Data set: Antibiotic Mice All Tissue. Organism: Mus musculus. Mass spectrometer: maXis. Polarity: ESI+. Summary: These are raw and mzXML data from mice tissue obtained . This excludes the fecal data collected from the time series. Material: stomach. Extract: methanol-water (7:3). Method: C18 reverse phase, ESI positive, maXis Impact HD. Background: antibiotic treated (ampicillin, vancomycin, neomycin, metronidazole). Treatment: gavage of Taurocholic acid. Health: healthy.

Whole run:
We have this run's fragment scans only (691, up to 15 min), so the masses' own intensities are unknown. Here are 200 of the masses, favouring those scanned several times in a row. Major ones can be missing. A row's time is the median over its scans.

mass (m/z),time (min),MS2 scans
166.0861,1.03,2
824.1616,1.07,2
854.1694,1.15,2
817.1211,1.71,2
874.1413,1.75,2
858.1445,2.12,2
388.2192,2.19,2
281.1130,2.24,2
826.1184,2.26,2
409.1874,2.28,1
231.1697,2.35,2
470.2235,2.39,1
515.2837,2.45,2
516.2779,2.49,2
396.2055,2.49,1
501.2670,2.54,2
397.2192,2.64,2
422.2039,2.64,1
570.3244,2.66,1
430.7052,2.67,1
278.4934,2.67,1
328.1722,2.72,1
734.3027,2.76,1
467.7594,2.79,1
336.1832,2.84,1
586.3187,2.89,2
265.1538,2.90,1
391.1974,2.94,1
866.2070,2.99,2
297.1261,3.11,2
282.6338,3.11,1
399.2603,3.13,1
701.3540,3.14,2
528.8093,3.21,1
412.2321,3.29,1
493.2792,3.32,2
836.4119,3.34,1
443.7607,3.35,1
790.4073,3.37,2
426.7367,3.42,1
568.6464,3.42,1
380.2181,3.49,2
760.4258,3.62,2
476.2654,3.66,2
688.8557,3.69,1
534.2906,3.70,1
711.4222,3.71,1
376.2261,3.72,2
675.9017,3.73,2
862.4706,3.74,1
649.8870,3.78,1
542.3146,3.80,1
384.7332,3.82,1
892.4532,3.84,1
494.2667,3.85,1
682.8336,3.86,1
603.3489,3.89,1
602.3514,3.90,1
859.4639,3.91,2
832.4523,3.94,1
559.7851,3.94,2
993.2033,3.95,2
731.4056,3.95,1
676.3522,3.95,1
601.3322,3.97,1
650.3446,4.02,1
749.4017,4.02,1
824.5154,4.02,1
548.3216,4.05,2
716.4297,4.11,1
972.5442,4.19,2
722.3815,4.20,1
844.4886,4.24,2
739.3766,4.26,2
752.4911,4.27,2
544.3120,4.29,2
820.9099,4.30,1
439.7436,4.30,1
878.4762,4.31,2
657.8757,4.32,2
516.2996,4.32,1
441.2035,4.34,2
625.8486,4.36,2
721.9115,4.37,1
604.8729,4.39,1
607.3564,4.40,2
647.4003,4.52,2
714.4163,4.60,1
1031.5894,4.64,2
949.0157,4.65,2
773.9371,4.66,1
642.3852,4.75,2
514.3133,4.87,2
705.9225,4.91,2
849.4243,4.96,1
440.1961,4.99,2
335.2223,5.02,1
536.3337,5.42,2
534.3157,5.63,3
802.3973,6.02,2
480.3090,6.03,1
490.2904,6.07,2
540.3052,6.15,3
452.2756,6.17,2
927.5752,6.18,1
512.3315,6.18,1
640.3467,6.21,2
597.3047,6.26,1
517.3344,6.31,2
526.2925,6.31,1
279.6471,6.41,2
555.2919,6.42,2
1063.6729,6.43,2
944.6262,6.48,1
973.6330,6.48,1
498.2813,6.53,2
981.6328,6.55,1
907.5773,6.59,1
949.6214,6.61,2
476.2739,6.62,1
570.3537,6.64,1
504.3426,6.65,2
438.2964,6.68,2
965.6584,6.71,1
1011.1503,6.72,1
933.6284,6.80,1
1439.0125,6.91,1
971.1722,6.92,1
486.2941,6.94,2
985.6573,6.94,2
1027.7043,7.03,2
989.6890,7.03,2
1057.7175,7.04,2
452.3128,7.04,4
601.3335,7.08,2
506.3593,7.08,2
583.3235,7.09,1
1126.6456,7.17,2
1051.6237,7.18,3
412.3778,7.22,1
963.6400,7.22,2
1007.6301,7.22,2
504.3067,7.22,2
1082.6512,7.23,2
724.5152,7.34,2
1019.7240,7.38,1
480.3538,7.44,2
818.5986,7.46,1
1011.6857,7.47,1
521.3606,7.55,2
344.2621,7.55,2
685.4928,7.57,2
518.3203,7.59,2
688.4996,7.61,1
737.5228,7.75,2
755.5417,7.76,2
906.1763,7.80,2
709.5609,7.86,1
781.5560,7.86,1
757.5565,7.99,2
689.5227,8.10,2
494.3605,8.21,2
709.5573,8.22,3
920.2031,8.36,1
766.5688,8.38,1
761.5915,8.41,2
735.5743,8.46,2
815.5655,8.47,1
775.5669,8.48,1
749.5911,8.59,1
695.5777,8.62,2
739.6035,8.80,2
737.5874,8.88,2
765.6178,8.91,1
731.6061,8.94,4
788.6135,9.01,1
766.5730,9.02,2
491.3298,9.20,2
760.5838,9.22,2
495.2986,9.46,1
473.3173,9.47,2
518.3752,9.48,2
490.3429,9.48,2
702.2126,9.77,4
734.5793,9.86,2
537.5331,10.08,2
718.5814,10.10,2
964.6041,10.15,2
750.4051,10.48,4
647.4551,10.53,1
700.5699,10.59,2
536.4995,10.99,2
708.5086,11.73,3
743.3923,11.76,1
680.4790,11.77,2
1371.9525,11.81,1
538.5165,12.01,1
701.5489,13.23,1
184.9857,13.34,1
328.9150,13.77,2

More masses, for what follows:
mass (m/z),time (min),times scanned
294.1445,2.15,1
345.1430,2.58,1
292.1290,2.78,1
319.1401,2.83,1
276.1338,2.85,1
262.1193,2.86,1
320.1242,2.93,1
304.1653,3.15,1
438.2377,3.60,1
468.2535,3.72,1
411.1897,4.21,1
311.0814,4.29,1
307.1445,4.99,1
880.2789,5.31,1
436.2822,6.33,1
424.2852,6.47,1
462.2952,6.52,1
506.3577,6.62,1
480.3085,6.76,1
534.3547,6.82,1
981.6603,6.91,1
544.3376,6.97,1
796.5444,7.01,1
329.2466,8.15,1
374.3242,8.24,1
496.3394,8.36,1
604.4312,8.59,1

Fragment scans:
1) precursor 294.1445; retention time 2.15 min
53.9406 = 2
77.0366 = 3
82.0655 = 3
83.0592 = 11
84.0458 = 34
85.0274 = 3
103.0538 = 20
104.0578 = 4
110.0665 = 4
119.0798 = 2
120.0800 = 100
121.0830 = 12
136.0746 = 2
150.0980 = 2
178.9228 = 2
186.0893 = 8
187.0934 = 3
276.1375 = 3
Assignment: Tentatively Gln-Phe, NC(=O)CCC(N)C(=O)NC(Cc1ccccc1)C(=O)O or a related isomer (C14H19N3O4, [M+H]+).
Peak assignments:
  m/z 83.0592 C4H7N2+
  m/z 103.0538 C8H7+
  m/z 120.0800 C8H10N+

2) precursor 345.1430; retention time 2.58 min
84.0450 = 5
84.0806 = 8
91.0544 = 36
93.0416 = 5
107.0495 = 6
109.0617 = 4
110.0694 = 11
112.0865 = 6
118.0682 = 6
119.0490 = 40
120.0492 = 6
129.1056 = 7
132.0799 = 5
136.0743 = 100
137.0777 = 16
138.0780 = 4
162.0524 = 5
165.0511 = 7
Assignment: Tentatively Tyr-Tyr, NC(Cc1ccc(O)cc1)C(=O)NC(Cc1ccc(O)cc1)C(=O)O or a related isomer (C18H20N2O5, [M+H]+). Class: Carboxylic acids and derivatives.
Peak assignments:
  m/z 84.0450 C4H6NO+
  m/z 84.0806 C5H10N+
  m/z 91.0544 C7H7+
  m/z 107.0495 C7H7O+
  m/z 109.0617 C2H9N2O3+
  m/z 119.0490 C8H7O+
  m/z 132.0799 C9H10N+
  m/z 136.0743 C8H10NO+
  m/z 165.0511 C4H9N2O5+

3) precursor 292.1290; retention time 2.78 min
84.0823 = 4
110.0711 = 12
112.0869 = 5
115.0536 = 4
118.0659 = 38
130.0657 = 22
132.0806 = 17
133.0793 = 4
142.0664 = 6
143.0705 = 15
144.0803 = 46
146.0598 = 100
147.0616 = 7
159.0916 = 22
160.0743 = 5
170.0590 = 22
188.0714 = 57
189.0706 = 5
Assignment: Tentatively NC(CO)C(=O)NC(Cc1c[nH]c2ccccc12)C(=O)O or a related isomer (C14H17N3O4, [M+H]+). Class: Carboxylic acids and derivatives.
Peak assignments:
  m/z 110.0711 C5H8N3+
  m/z 112.0869 C5H10N3+
  m/z 118.0659 C8H8N+
  m/z 130.0657 C9H8N+
  m/z 132.0806 C9H10N+
  m/z 143.0705 C7H11O3+
  m/z 144.0803 C10H10N+
  m/z 146.0598 C9H8NO+
  m/z 159.0916 C10H11N2+
  m/z 160.0743 C10H10NO+
  m/z 170.0590 C11H8NO+
  m/z 188.0714 C11H10NO2+

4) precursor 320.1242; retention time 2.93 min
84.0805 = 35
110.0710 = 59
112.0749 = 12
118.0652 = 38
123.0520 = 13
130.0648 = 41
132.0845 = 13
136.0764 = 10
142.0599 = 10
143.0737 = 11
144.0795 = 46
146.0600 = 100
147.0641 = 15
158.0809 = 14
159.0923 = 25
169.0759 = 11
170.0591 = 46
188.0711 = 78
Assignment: Tentatively aspartyltryptophan, NC(CC(=O)O)C(=O)NC(Cc1c[nH]c2ccccc12)C(=O)O or a related isomer (C15H17N3O5, [M+H]+). Class: Carboxylic acids and derivatives.
Peak assignments:
  m/z 84.0805 C5H10N+
  m/z 110.0710 C5H8N3+
  m/z 118.0652 C8H8N+
  m/z 130.0648 C9H8N+
  m/z 136.0764 C8H10NO+
  m/z 142.0599 C5H8N3O2+
  m/z 143.0737 C10H9N+•
  m/z 144.0795 C10H10N+
  m/z 146.0600 C9H8NO+
  m/z 158.0809 C7H12NO3+
  m/z 159.0923 C10H11N2+
  m/z 169.0759 C11H9N2+
  m/z 170.0591 C11H8NO+
  m/z 188.0711 C11H10NO2+
Chance of each structure for C15H17N3O5 [M+H]+:
  aspartyltryptophan, NC(CC(=O)O)C(=O)NC(Cc1c[nH]c2ccccc12)C(=O)O 0.08
  NC(CC(=O)NC(Cc1c[nH]c2ccccc12)C(=O)O)C(=O)O 0.04
  not listed 0.88

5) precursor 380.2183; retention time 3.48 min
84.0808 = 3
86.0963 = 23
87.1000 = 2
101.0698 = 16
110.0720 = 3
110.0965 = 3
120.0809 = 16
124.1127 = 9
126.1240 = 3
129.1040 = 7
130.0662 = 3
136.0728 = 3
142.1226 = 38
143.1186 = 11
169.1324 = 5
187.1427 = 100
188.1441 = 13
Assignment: Tentatively Thr-Ile-Phe, CCC(C)C(NC(=O)C(N)C(C)O)C(=O)NC(Cc1ccccc1)C(=O)O or a related isomer (C19H29N3O5, [M+H]+). Class: Polypeptides.
Peak assignments:
  m/z 86.0963 C5H12N+
  m/z 101.0698 C4H9N2O+
  m/z 120.0809 C8H10N+
  m/z 124.1127 C8H14N+
  m/z 142.1226 C8H16NO+
  m/z 143.1186 C7H15N2O+
  m/z 169.1324 C9H17N2O+
  m/z 187.1427 C9H19N2O2+
Chance of each structure for C19H29N3O5 [M+H]+:
  Thr-Ile-Phe, CCC(C)C(NC(=O)C(N)C(C)O)C(=O)NC(Cc1ccccc1)C(=O)O 0.08
  Ile-Thr-Phe, CCC(C)C(N)C(=O)NC(C(=O)NC(Cc1ccccc1)C(=O)O)C(C)O 0.05
  Leu-Thr-Phe, CC(C)CC(N)C(=O)NC(C(=O)NC(Cc1ccccc1)C(=O)O)C(C)O 0.04
  Thr-Leu-Phe, CC(C)CC(NC(=O)C(N)C(C)O)C(=O)NC(Cc1ccccc1)C(=O)O 0.04
  not listed 0.79

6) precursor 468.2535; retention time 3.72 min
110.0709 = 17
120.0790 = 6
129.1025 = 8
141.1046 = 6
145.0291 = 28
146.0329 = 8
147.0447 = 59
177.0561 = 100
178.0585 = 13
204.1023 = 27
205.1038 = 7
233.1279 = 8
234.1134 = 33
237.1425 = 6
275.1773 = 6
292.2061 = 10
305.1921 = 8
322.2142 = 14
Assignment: Tentatively COc1cc(C=CC(=O)NCCCCNCCCNC(=O)C=Cc2ccc(O)cc2)ccc1O or a related isomer (C26H33N3O5, [M+H]+).
Peak assignments:
  m/z 110.0709 C5H8N3+
  m/z 129.1025 C6H13N2O+
  m/z 145.0291 C9H5O2+
  m/z 147.0447 C9H7O2+
  m/z 177.0561 C13H7N+•
  m/z 204.1023 C12H14NO2+
  m/z 233.1279 C13H17N2O2+
  m/z 234.1134 C13H16NO3+
  m/z 237.1425 C9H21N2O5+
  m/z 275.1773 C21H23+
  m/z 292.2061 C21H26N+
Chance of each structure for C26H33N3O5 [M+H]+:
  COc1cc(C=CC(=O)NCCCCNCCCNC(=O)C=Cc2ccc(O)cc2)ccc1O 0.06
  COc1cc(C=CC(=O)NCCCNCCCCNC(=O)C=Cc2ccc(O)cc2)ccc1O 0.05
  COc1cc(C=CC(=O)N(CCCCN)CCCNC(=O)C=Cc2ccc(O)cc2)ccc1O 0.04
  COc1cc(C=CC(=O)N(CCCN)CCCCNC(=O)C=Cc2ccc(O)cc2)ccc1O 0.04
  COc1cc(C=CC(=O)NCCCN(CCCCN)C(=O)C=Cc2ccc(O)cc2)ccc1O 0.03
  not listed 0.78

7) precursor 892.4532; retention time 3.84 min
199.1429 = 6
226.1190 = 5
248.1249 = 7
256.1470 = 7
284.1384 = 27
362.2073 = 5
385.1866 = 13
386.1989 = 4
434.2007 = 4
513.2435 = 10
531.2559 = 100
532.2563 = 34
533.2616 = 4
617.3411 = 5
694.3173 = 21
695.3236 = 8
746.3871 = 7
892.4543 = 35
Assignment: Likely CC(C)C(N)C(=O)NC(C(=O)NC(Cc1ccc(O)cc1)C(=O)N1CCCC1C(=O)NC(Cc1c[nH]c2ccccc12)C(=O)NC(C(=O)NC(CCC(N)=O)C(=O)O)C(C)O)C(C)C or a close isomer (C44H61N9O11, [M+H]+). Class: Polypeptides.
Peak assignments:
  m/z 199.1429 C10H19N2O2+
  m/z 226.1190 C10H16N3O3+
  m/z 892.4543 C44H62N9O11+ (precursor)

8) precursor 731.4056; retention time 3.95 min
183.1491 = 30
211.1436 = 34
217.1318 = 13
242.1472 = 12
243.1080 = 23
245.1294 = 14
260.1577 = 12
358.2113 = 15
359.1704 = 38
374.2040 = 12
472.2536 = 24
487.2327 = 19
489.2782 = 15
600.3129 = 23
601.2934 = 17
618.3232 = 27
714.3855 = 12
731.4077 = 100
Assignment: Tentatively CC(C)CC(N)C(=O)N1CCCC1C(=O)NC(Cc1ccccc1)C(=O)NC(CC(N)=O)C(=O)NC(CCC(N)=O)C(=O)NC(CC(C)C)C(=O)O or a related isomer (C35H54N8O9, [M+H]+).
Peak assignments:
  m/z 183.1491 C10H19N2O+
  m/z 211.1436 C11H19N2O2+
  m/z 242.1472 C6H20N5O5+
  m/z 358.2113 C20H28N3O3+
  m/z 601.2934 C29H41N6O8+
  m/z 714.3855 C35H52N7O9+ (loss of NH3)
  m/z 731.4077 C35H55N8O9+ (precursor)
Chance of each structure for C35H54N8O9 [M+H]+:
  CC(C)CC(N)C(=O)N1CCCC1C(=O)NC(Cc1ccccc1)C(=O)NC(CC(N)=O)C(=O)NC(CCC(N)=O)C(=O)NC(CC(C)C)C(=O)O 0.26
  not listed 0.74

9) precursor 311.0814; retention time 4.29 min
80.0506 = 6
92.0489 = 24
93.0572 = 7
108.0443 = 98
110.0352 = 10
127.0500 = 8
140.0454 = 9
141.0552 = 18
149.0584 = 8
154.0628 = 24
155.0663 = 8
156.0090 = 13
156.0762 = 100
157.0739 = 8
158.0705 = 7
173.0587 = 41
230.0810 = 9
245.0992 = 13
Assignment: Tentative: Sulfadimethoxine (C12H14N4O4S, [M+H]+), COc1cc(NS(=O)(=O)c2ccc(N)cc2)nc(OC)n1, or a close isomer. The spectrum does not separate it from Sulfadoxine (COc1ncnc(NS(=O)(=O)c2ccc(N)cc2)c1OC). Compound class: Benzenoids > Benzene and substituted derivatives.
Peak assignments:
  m/z 92.0489 C6H6N+
  m/z 108.0443 C6H6NO+
  m/z 127.0500 C5H7N2O2+
  m/z 140.0454 C5H6N3O2+
  m/z 141.0552 C7H9O3+
  m/z 154.0628 C8H10O3+•
  m/z 156.0762 C6H10N3O2+

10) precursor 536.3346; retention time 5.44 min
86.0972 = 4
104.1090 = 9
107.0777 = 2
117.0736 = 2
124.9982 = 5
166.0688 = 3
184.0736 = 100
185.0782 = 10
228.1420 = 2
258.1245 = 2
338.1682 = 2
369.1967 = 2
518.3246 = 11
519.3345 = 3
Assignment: A weak lead: LPC 18:2;O, C26H50NO8P, [M+H]+.
Peak assignments:
  m/z 86.0972 C5H12N+
  m/z 184.0736 C5H15NO4P+
  m/z 518.3246 C26H49NO7P+ (loss of H2O)

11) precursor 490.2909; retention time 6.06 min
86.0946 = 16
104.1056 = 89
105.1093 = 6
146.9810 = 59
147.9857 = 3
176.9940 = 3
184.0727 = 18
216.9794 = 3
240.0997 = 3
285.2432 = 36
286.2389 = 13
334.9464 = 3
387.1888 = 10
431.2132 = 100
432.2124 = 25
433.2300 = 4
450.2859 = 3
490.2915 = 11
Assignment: Tentative: LPC 14:0 (C22H46NO7P, [M+Na]+). The spectrum gives chain length, not branching or attachment site.
Peak assignments:
  m/z 104.1056 C5H14NO+
  m/z 146.9810 C2H5NaO4P+
  m/z 285.2432 C17H33O3+
  m/z 286.2389 C16H32NO3+
  m/z 387.1888 C17H33NaO6P+
  m/z 431.2132 C19H37NaO7P+ (loss of C3H9N)
  m/z 490.2915 C22H46NNaO7P+ (precursor)

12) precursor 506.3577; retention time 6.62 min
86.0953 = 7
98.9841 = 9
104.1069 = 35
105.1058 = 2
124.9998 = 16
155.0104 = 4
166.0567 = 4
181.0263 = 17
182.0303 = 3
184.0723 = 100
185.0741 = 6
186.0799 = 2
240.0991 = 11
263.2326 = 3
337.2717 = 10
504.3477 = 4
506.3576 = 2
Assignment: Lipid LPC O-18:2 (C26H52NO6P, [M+H]+); chains and positions are not fixed.
Peak assignments:
  m/z 86.0953 C5H12N+
  m/z 98.9841 H4O4P+
  m/z 104.1069 C5H14NO+
  m/z 124.9998 C2H6O4P+
  m/z 181.0263 C5H10O5P+
  m/z 184.0723 C5H15NO4P+
  m/z 240.0991 C8H19NO5P+
  m/z 337.2717 C21H37O3+
  m/z 506.3576 C26H53NO6P+ (precursor)

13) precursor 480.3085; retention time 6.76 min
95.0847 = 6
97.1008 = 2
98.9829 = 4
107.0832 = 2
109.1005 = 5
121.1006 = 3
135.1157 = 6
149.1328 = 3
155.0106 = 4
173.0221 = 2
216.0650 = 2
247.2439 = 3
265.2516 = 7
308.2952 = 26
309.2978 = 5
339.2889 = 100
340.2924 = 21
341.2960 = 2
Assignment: [M+H]+ of LPE 18:1, C23H46NO7P (rule-based lipid annotation).
Peak assignments:
  m/z 95.0847 C7H11+
  m/z 98.9829 H4O4P+
  m/z 109.1005 C8H13+
  m/z 135.1157 C10H15+
  m/z 155.0106 C3H8O5P+
  m/z 265.2516 C18H33O+
  m/z 308.2952 C20H38NO+
  m/z 339.2889 C21H39O3+

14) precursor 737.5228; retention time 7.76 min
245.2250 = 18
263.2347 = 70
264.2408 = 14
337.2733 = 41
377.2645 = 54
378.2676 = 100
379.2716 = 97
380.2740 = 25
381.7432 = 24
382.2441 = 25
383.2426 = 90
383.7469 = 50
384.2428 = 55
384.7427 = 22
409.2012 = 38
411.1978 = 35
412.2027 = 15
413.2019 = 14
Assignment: A weak lead: SM 36:6;O3, C41H73N2O7P, [M+H]+. This scan alone may not settle the call.
Peak assignments:
  m/z 245.2250 C18H29+
  m/z 263.2347 C18H31O+
  m/z 337.2733 C21H37O3+
  m/z 409.2012 C21H32NO5P+•

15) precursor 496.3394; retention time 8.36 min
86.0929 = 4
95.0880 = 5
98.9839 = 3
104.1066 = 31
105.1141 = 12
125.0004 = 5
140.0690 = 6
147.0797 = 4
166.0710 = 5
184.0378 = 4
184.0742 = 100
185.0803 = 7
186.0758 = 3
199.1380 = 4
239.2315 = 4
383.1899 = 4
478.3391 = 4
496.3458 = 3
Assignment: Level 3: LPC 16:0 | C24H50NO7P | [M+H]+.
Peak assignments:
  m/z 104.1066 C5H14NO+
  m/z 125.0004 C2H6O4P+

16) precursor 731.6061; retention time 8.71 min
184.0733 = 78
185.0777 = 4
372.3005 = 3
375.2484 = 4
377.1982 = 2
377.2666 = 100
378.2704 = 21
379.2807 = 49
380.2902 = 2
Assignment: SM 36:1;O2, C41H83N2O6P, [M+H]+; sphingomyelin by its class-specific fragments.
Peak assignments:
  m/z 184.0733 C5H15NO4P+

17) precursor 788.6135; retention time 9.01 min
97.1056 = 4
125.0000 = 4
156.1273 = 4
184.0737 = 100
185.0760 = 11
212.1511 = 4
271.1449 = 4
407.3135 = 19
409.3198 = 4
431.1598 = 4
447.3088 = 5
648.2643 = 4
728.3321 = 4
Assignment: [M+H]+ of PC 36:1, C44H86NO8P (rule-based lipid annotation).
Peak assignments:
  m/z 184.0737 C5H15NO4P+
  m/z 407.3135 C25H43O4+

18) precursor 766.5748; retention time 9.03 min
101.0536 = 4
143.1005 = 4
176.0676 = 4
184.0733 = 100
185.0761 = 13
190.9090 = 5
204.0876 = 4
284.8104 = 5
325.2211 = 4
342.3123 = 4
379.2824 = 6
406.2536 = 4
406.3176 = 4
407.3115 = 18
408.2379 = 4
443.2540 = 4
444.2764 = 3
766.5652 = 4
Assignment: [M+H]+ of PC O-36:5, C44H80NO7P (rule-based lipid annotation). Sum composition; the individual chains are not resolved.
Peak assignments:
  m/z 184.0733 C5H15NO4P+
  m/z 379.2824 C23H39O4+
  m/z 443.2540 C23H40O6P+
  m/z 766.5652 C44H81NO7P+ (precursor)

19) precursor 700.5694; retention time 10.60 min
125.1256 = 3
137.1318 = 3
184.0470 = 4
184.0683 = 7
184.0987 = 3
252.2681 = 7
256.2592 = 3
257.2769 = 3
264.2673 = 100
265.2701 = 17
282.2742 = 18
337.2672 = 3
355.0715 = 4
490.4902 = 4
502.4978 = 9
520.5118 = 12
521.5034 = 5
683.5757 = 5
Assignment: HexCer 18:1;O2/16:0, C40H77NO8, [M+H]+; hexosylceramide by its class-specific fragments. Double-bond positions are not determined.
Peak assignments:
  m/z 252.2681 C17H34N+
  m/z 264.2673 C18H34N+
  m/z 502.4978 C34H64NO+
  m/z 520.5118 C34H66NO2+
  m/z 521.5034 C38H65+

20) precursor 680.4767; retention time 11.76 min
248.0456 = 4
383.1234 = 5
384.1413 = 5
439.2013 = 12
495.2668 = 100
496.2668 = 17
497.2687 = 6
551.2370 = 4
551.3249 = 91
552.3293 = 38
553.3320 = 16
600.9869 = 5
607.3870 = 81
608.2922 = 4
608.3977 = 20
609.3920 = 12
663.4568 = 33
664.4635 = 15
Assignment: Likely Tris(2,4-di-tert-butylphenyl)phosphate, CC(C)(C)c1ccc(OP(=O)(Oc2ccc(C(C)(C)C)cc2C(C)(C)C)Oc2ccc(C(C)(C)C)cc2C(C)(C)C)c(C(C)(C)C)c1 (C42H63O4P, [M+NH4]+). Class: Organic phosphoric acids and derivatives.
Peak assignments:
  m/z 248.0456 C12H11NO3P+
  m/z 439.2013 C26H32O4P+
  m/z 495.2668 C30H40O4P+
  m/z 551.3249 C34H48O4P+
  m/z 607.3870 C38H56O4P+ (loss of C4H11N)
  m/z 608.3977 C38H57O4P+•
  m/z 663.4568 C42H64O4P+ (loss of NH3)
  m/z 664.4635 C42H65O4P+•
Chance of each structure for C42H63O4P [M+NH4]+:
  Tris(2,4-di-tert-butylphenyl)phosphate, CC(C)(C)c1ccc(OP(=O)(Oc2ccc(C(C)(C)C)cc2C(C)(C)C)Oc2ccc(C(C)(C)C)cc2C(C)(C)C)c(C(C)(C)C)c1 0.80
  not listed 0.20

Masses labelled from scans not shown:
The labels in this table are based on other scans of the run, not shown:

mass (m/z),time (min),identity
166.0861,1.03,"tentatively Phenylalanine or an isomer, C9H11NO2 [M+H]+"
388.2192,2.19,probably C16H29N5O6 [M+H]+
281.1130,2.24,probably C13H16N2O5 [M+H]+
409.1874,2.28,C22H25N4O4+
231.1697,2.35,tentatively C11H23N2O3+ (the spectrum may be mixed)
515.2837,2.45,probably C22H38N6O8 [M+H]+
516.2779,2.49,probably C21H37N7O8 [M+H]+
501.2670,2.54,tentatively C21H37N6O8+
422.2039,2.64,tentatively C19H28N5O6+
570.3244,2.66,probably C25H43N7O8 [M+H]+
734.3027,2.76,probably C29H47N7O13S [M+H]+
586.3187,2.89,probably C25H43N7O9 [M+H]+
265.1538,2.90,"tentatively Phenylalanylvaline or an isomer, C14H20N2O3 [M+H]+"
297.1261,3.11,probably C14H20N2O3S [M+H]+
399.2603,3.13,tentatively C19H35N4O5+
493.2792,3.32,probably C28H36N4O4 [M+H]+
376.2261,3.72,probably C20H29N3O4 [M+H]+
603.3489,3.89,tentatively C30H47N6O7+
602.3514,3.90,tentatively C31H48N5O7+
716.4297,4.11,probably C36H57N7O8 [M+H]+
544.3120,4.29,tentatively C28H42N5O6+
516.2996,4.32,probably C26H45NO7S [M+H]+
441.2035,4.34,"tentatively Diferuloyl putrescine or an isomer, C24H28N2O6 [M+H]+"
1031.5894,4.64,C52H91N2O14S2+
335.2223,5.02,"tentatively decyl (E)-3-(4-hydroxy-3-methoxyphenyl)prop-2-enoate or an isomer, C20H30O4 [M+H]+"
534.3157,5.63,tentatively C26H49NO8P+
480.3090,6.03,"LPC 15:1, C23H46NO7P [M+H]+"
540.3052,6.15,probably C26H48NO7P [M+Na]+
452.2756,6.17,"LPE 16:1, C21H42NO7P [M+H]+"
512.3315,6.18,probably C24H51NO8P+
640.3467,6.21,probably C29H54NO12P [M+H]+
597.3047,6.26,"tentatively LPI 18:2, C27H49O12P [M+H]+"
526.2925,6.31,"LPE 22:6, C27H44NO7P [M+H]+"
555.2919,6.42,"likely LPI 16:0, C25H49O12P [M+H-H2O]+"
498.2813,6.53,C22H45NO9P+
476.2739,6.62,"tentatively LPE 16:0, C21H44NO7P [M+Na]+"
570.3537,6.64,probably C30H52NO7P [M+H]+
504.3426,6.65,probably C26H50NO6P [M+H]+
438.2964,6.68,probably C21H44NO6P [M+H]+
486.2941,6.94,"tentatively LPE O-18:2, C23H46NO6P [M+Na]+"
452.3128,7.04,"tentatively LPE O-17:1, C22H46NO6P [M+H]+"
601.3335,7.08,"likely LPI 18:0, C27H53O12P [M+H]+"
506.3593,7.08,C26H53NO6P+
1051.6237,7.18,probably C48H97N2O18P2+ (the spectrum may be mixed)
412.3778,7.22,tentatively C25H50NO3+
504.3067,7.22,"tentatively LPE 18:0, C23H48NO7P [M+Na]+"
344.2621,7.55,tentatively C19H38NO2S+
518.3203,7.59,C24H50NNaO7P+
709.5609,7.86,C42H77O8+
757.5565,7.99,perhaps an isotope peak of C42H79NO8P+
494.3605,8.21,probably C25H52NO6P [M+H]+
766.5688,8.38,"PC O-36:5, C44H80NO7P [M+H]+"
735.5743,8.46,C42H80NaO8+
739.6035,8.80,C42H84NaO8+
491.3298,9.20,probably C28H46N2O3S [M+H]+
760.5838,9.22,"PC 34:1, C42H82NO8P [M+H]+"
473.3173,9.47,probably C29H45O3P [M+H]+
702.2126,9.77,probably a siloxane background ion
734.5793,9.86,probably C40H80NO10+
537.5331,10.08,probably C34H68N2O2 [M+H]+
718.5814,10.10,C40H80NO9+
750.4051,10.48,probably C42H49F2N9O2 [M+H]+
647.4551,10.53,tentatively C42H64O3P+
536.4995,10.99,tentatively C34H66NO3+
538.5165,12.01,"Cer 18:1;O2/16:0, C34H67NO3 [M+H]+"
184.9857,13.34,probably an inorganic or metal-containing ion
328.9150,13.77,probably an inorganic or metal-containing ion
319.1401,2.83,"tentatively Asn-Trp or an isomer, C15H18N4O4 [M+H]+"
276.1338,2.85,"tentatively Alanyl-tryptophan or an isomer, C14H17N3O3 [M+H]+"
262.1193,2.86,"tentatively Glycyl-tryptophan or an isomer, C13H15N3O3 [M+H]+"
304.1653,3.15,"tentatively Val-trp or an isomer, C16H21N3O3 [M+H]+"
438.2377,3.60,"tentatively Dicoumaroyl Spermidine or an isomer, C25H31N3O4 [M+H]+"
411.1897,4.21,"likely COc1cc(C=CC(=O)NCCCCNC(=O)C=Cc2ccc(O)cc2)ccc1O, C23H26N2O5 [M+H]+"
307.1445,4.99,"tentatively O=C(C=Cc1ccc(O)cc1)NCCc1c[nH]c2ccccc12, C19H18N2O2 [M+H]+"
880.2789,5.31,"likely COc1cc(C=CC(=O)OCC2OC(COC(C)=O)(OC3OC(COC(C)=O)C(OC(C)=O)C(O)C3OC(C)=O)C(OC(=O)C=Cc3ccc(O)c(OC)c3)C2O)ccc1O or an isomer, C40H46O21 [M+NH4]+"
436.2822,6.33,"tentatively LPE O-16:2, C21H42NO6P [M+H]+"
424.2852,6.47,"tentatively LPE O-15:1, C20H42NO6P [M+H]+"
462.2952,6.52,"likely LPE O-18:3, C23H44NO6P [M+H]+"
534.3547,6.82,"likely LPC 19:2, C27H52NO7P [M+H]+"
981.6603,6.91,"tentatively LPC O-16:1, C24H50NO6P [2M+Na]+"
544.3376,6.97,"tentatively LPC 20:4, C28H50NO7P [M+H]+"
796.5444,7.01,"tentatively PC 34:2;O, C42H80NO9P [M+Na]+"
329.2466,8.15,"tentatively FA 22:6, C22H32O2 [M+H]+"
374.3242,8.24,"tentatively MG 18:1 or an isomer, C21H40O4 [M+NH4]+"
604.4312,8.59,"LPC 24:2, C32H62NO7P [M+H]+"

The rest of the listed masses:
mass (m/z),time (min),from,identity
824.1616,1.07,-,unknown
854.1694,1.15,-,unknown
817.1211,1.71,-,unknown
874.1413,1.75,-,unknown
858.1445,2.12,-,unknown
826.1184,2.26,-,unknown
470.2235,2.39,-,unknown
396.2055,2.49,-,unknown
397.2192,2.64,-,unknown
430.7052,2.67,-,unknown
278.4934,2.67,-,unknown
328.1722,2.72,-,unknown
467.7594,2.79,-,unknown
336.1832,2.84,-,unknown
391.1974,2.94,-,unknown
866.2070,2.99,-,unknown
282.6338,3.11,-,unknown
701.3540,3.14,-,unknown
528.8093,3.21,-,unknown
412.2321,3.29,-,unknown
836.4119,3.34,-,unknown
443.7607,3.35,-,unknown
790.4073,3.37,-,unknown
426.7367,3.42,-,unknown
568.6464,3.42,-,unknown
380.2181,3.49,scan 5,"tentatively Thr-Ile-Phe or an isomer, C19H29N3O5 [M+H]+"
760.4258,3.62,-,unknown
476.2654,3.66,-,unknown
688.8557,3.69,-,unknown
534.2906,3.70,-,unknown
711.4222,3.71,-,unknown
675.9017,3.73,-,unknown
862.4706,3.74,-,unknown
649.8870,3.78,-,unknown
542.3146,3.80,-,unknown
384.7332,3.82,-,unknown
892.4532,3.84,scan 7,"likely CC(C)C(N)C(=O)NC(C(=O)NC(Cc1ccc(O)cc1)C(=O)N1CCCC1C(=O)NC(Cc1c[nH]c2ccccc12)C(=O)NC(C(=O)NC(CCC(N)=O)C(=O)O)C(C)O)C(C)C or an isomer, C44H61N9O11 [M+H]+"
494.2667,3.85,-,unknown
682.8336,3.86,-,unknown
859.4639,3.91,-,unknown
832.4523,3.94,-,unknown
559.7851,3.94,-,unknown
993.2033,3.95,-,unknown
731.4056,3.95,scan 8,"tentatively CC(C)CC(N)C(=O)N1CCCC1C(=O)NC(Cc1ccccc1)C(=O)NC(CC(N)=O)C(=O)NC(CCC(N)=O)C(=O)NC(CC(C)C)C(=O)O or an isomer, C35H54N8O9 [M+H]+"
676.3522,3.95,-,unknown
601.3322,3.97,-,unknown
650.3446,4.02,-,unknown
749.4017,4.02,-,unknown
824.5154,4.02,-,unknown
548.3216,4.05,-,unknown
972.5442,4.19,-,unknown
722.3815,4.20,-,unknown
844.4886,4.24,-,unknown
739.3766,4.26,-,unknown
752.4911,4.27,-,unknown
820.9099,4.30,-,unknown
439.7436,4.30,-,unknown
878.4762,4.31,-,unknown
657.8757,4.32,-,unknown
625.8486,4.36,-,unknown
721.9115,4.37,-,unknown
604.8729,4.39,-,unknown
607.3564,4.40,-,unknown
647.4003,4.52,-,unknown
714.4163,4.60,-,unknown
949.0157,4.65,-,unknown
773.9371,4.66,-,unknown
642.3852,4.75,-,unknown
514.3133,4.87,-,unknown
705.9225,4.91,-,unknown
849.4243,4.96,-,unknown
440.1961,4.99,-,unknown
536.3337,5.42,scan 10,"tentatively LPC 18:2;O, C26H50NO8P [M+H]+"
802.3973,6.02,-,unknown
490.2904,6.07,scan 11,"tentatively LPC 14:0 or an isomer, C22H46NO7P [M+Na]+"
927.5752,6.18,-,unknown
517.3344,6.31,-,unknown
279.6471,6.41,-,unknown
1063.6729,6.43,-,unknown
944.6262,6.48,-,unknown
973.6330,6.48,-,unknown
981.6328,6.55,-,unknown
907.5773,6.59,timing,probably [2M+H]+ of the molecule that gives 476.2739 (tentatively LPE 16:0)
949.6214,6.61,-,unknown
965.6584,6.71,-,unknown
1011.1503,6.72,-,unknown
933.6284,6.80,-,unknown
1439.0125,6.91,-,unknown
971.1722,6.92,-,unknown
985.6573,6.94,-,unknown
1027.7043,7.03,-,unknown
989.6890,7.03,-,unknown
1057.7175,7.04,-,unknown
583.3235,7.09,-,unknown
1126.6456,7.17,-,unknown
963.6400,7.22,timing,probably [2M+H]+ of the molecule that gives 504.3067 (tentatively LPE 18:0)
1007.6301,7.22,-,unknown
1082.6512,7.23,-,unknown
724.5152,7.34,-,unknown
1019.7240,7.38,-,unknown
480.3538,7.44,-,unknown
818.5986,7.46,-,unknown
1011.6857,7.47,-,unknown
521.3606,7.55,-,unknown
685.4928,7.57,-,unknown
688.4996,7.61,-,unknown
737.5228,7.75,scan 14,"tentatively SM 36:6;O3, C41H73N2O7P [M+H]+"
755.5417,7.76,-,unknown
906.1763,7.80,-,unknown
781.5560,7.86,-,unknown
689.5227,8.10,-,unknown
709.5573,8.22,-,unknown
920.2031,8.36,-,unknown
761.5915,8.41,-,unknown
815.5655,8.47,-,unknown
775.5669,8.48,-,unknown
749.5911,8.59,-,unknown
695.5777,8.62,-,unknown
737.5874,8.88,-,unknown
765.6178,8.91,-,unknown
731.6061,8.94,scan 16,"SM 36:1;O2, C41H83N2O6P [M+H]+"
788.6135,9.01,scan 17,"PC 36:1, C44H86NO8P [M+H]+"
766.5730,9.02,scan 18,"PC O-36:5, C44H80NO7P [M+H]+"
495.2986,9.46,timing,probably [M+Na]+ of the molecule that gives 473.3173 (C29H45O3P)
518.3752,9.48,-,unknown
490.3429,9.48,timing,probably [M+NH4]+ of the molecule that gives 473.3173 (C29H45O3P)
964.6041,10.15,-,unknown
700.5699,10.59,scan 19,"HexCer 18:1;O2/16:0, C40H77NO8 [M+H]+"
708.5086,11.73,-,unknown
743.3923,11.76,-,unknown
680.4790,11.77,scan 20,"likely Tris(2,4-di-tert-butylphenyl)phosphate, C42H63O4P [M+NH4]+, usually a lab contaminant"
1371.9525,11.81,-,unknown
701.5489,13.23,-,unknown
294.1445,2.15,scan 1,"tentatively Gln-Phe or an isomer, C14H19N3O4 [M+H]+"
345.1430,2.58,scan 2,"tentatively Tyr-Tyr or an isomer, C18H20N2O5 [M+H]+"
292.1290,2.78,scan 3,"tentatively NC(CO)C(=O)NC(Cc1c[nH]c2ccccc12)C(=O)O or an isomer, C14H17N3O4 [M+H]+"
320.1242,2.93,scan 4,"tentatively aspartyltryptophan or an isomer, C15H17N3O5 [M+H]+"
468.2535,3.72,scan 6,"tentatively COc1cc(C=CC(=O)NCCCCNCCCNC(=O)C=Cc2ccc(O)cc2)ccc1O or an isomer, C26H33N3O5 [M+H]+"
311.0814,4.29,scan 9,"tentatively Sulfadimethoxine or an isomer, C12H14N4O4S [M+H]+, often an added standard"
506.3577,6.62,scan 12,"LPC O-18:2, C26H52NO6P [M+H]+"
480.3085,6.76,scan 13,"LPE 18:1, C23H46NO7P [M+H]+"
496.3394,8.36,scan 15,"LPC 16:0, C24H50NO7P [M+H]+"

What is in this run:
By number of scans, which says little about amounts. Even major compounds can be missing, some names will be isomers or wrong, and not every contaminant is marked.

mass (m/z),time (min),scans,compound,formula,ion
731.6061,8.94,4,SM 36:1;O2,C41H83N2O6P,[M+H]+
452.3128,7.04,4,tentatively LPE O-17:1,C22H46NO6P,[M+H]+
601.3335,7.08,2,likely LPI 18:0,C27H53O12P,[M+H]+
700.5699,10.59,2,HexCer 18:1;O2/16:0,C40H77NO8,[M+H]+
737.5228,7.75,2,tentatively SM 36:6;O3,C41H73N2O7P,[M+H]+
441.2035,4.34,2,tentatively Diferuloyl putrescine or an isomer,C24H28N2O6,[M+H]+
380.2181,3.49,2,tentatively Thr-Ile-Phe or an isomer,C19H29N3O5,[M+H]+
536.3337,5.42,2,tentatively LPC 18:2;O,C26H50NO8P,[M+H]+
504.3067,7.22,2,tentatively LPE 18:0,C23H48NO7P,[M+Na]+
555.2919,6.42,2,likely LPI 16:0,C25H49O12P,[M+H-H2O]+
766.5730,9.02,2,PC O-36:5,C44H80NO7P,[M+H]+
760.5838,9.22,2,PC 34:1,C42H82NO8P,[M+H]+
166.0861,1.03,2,tentatively Phenylalanine or an isomer,C9H11NO2,[M+H]+
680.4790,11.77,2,"likely Tris(2,4-di-tert-butylphenyl)phosphate, usually a lab contaminant",C42H63O4P,[M+NH4]+
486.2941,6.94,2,tentatively LPE O-18:2,C23H46NO6P,[M+Na]+
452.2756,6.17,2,LPE 16:1,C21H42NO7P,[M+H]+
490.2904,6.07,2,tentatively LPC 14:0 or an isomer,C22H46NO7P,[M+Na]+
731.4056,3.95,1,tentatively CC(C)CC(N)C(=O)N1CCCC1C(=O)NC(Cc1ccccc1)C(=O)NC(CC(N)=O)C(=O)NC(CCC(N)=O)C(=O)NC(CC(C)C)C(=O)O or an isomer,C35H54N8O9,[M+H]+
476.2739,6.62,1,tentatively LPE 16:0,C21H44NO7P,[M+Na]+
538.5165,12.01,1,Cer 18:1;O2/16:0,C34H67NO3,[M+H]+
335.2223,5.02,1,tentatively decyl (E)-3-(4-hydroxy-3-methoxyphenyl)prop-2-enoate or an isomer,C20H30O4,[M+H]+
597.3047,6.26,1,tentatively LPI 18:2,C27H49O12P,[M+H]+
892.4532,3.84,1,likely CC(C)C(N)C(=O)NC(C(=O)NC(Cc1ccc(O)cc1)C(=O)N1CCCC1C(=O)NC(Cc1c[nH]c2ccccc12)C(=O)NC(C(=O)NC(CCC(N)=O)C(=O)O)C(C)O)C(C)C or an isomer,C44H61N9O11,[M+H]+
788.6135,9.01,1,PC 36:1,C44H86NO8P,[M+H]+
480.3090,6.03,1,LPC 15:1,C23H46NO7P,[M+H]+
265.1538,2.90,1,tentatively Phenylalanylvaline or an isomer,C14H20N2O3,[M+H]+
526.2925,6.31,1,LPE 22:6,C27H44NO7P,[M+H]+
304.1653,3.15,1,tentatively Val-trp or an isomer,C16H21N3O3,[M+H]+
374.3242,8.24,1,tentatively MG 18:1 or an isomer,C21H40O4,[M+NH4]+
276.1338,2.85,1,tentatively Alanyl-tryptophan or an isomer,C14H17N3O3,[M+H]+
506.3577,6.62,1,LPC O-18:2,C26H52NO6P,[M+H]+
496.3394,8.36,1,LPC 16:0,C24H50NO7P,[M+H]+
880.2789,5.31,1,likely COc1cc(C=CC(=O)OCC2OC(COC(C)=O)(OC3OC(COC(C)=O)C(OC(C)=O)C(O)C3OC(C)=O)C(OC(=O)C=Cc3ccc(O)c(OC)c3)C2O)ccc1O or an isomer,C40H46O21,[M+NH4]+
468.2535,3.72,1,tentatively COc1cc(C=CC(=O)NCCCCNCCCNC(=O)C=Cc2ccc(O)cc2)ccc1O or an isomer,C26H33N3O5,[M+H]+
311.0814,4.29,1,"tentatively Sulfadimethoxine or an isomer, often an added standard",C12H14N4O4S,[M+H]+
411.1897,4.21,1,likely COc1cc(C=CC(=O)NCCCCNC(=O)C=Cc2ccc(O)cc2)ccc1O,C23H26N2O5,[M+H]+
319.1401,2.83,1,tentatively Asn-Trp or an isomer,C15H18N4O4,[M+H]+
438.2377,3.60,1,tentatively Dicoumaroyl Spermidine or an isomer,C25H31N3O4,[M+H]+
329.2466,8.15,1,tentatively FA 22:6,C22H32O2,[M+H]+
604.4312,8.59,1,LPC 24:2,C32H62NO7P,[M+H]+
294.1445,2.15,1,tentatively Gln-Phe or an isomer,C14H19N3O4,[M+H]+
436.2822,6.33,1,tentatively LPE O-16:2,C21H42NO6P,[M+H]+
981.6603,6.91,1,tentatively LPC O-16:1,C24H50NO6P,[2M+Na]+
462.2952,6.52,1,likely LPE O-18:3,C23H44NO6P,[M+H]+
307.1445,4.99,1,tentatively O=C(C=Cc1ccc(O)cc1)NCCc1c[nH]c2ccccc12,C19H18N2O2,[M+H]+
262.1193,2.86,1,tentatively Glycyl-tryptophan or an isomer,C13H15N3O3,[M+H]+
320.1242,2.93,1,tentatively aspartyltryptophan or an isomer,C15H17N3O5,[M+H]+
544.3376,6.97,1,tentatively LPC 20:4,C28H50NO7P,[M+H]+
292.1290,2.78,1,tentatively NC(CO)C(=O)NC(Cc1c[nH]c2ccccc12)C(=O)O or an isomer,C14H17N3O4,[M+H]+
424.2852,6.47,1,tentatively LPE O-15:1,C20H42NO6P,[M+H]+
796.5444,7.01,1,tentatively PC 34:2;O,C42H80NO9P,[M+Na]+
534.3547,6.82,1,likely LPC 19:2,C27H52NO7P,[M+H]+
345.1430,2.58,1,tentatively Tyr-Tyr or an isomer,C18H20N2O5,[M+H]+
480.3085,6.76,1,LPE 18:1,C23H46NO7P,[M+H]+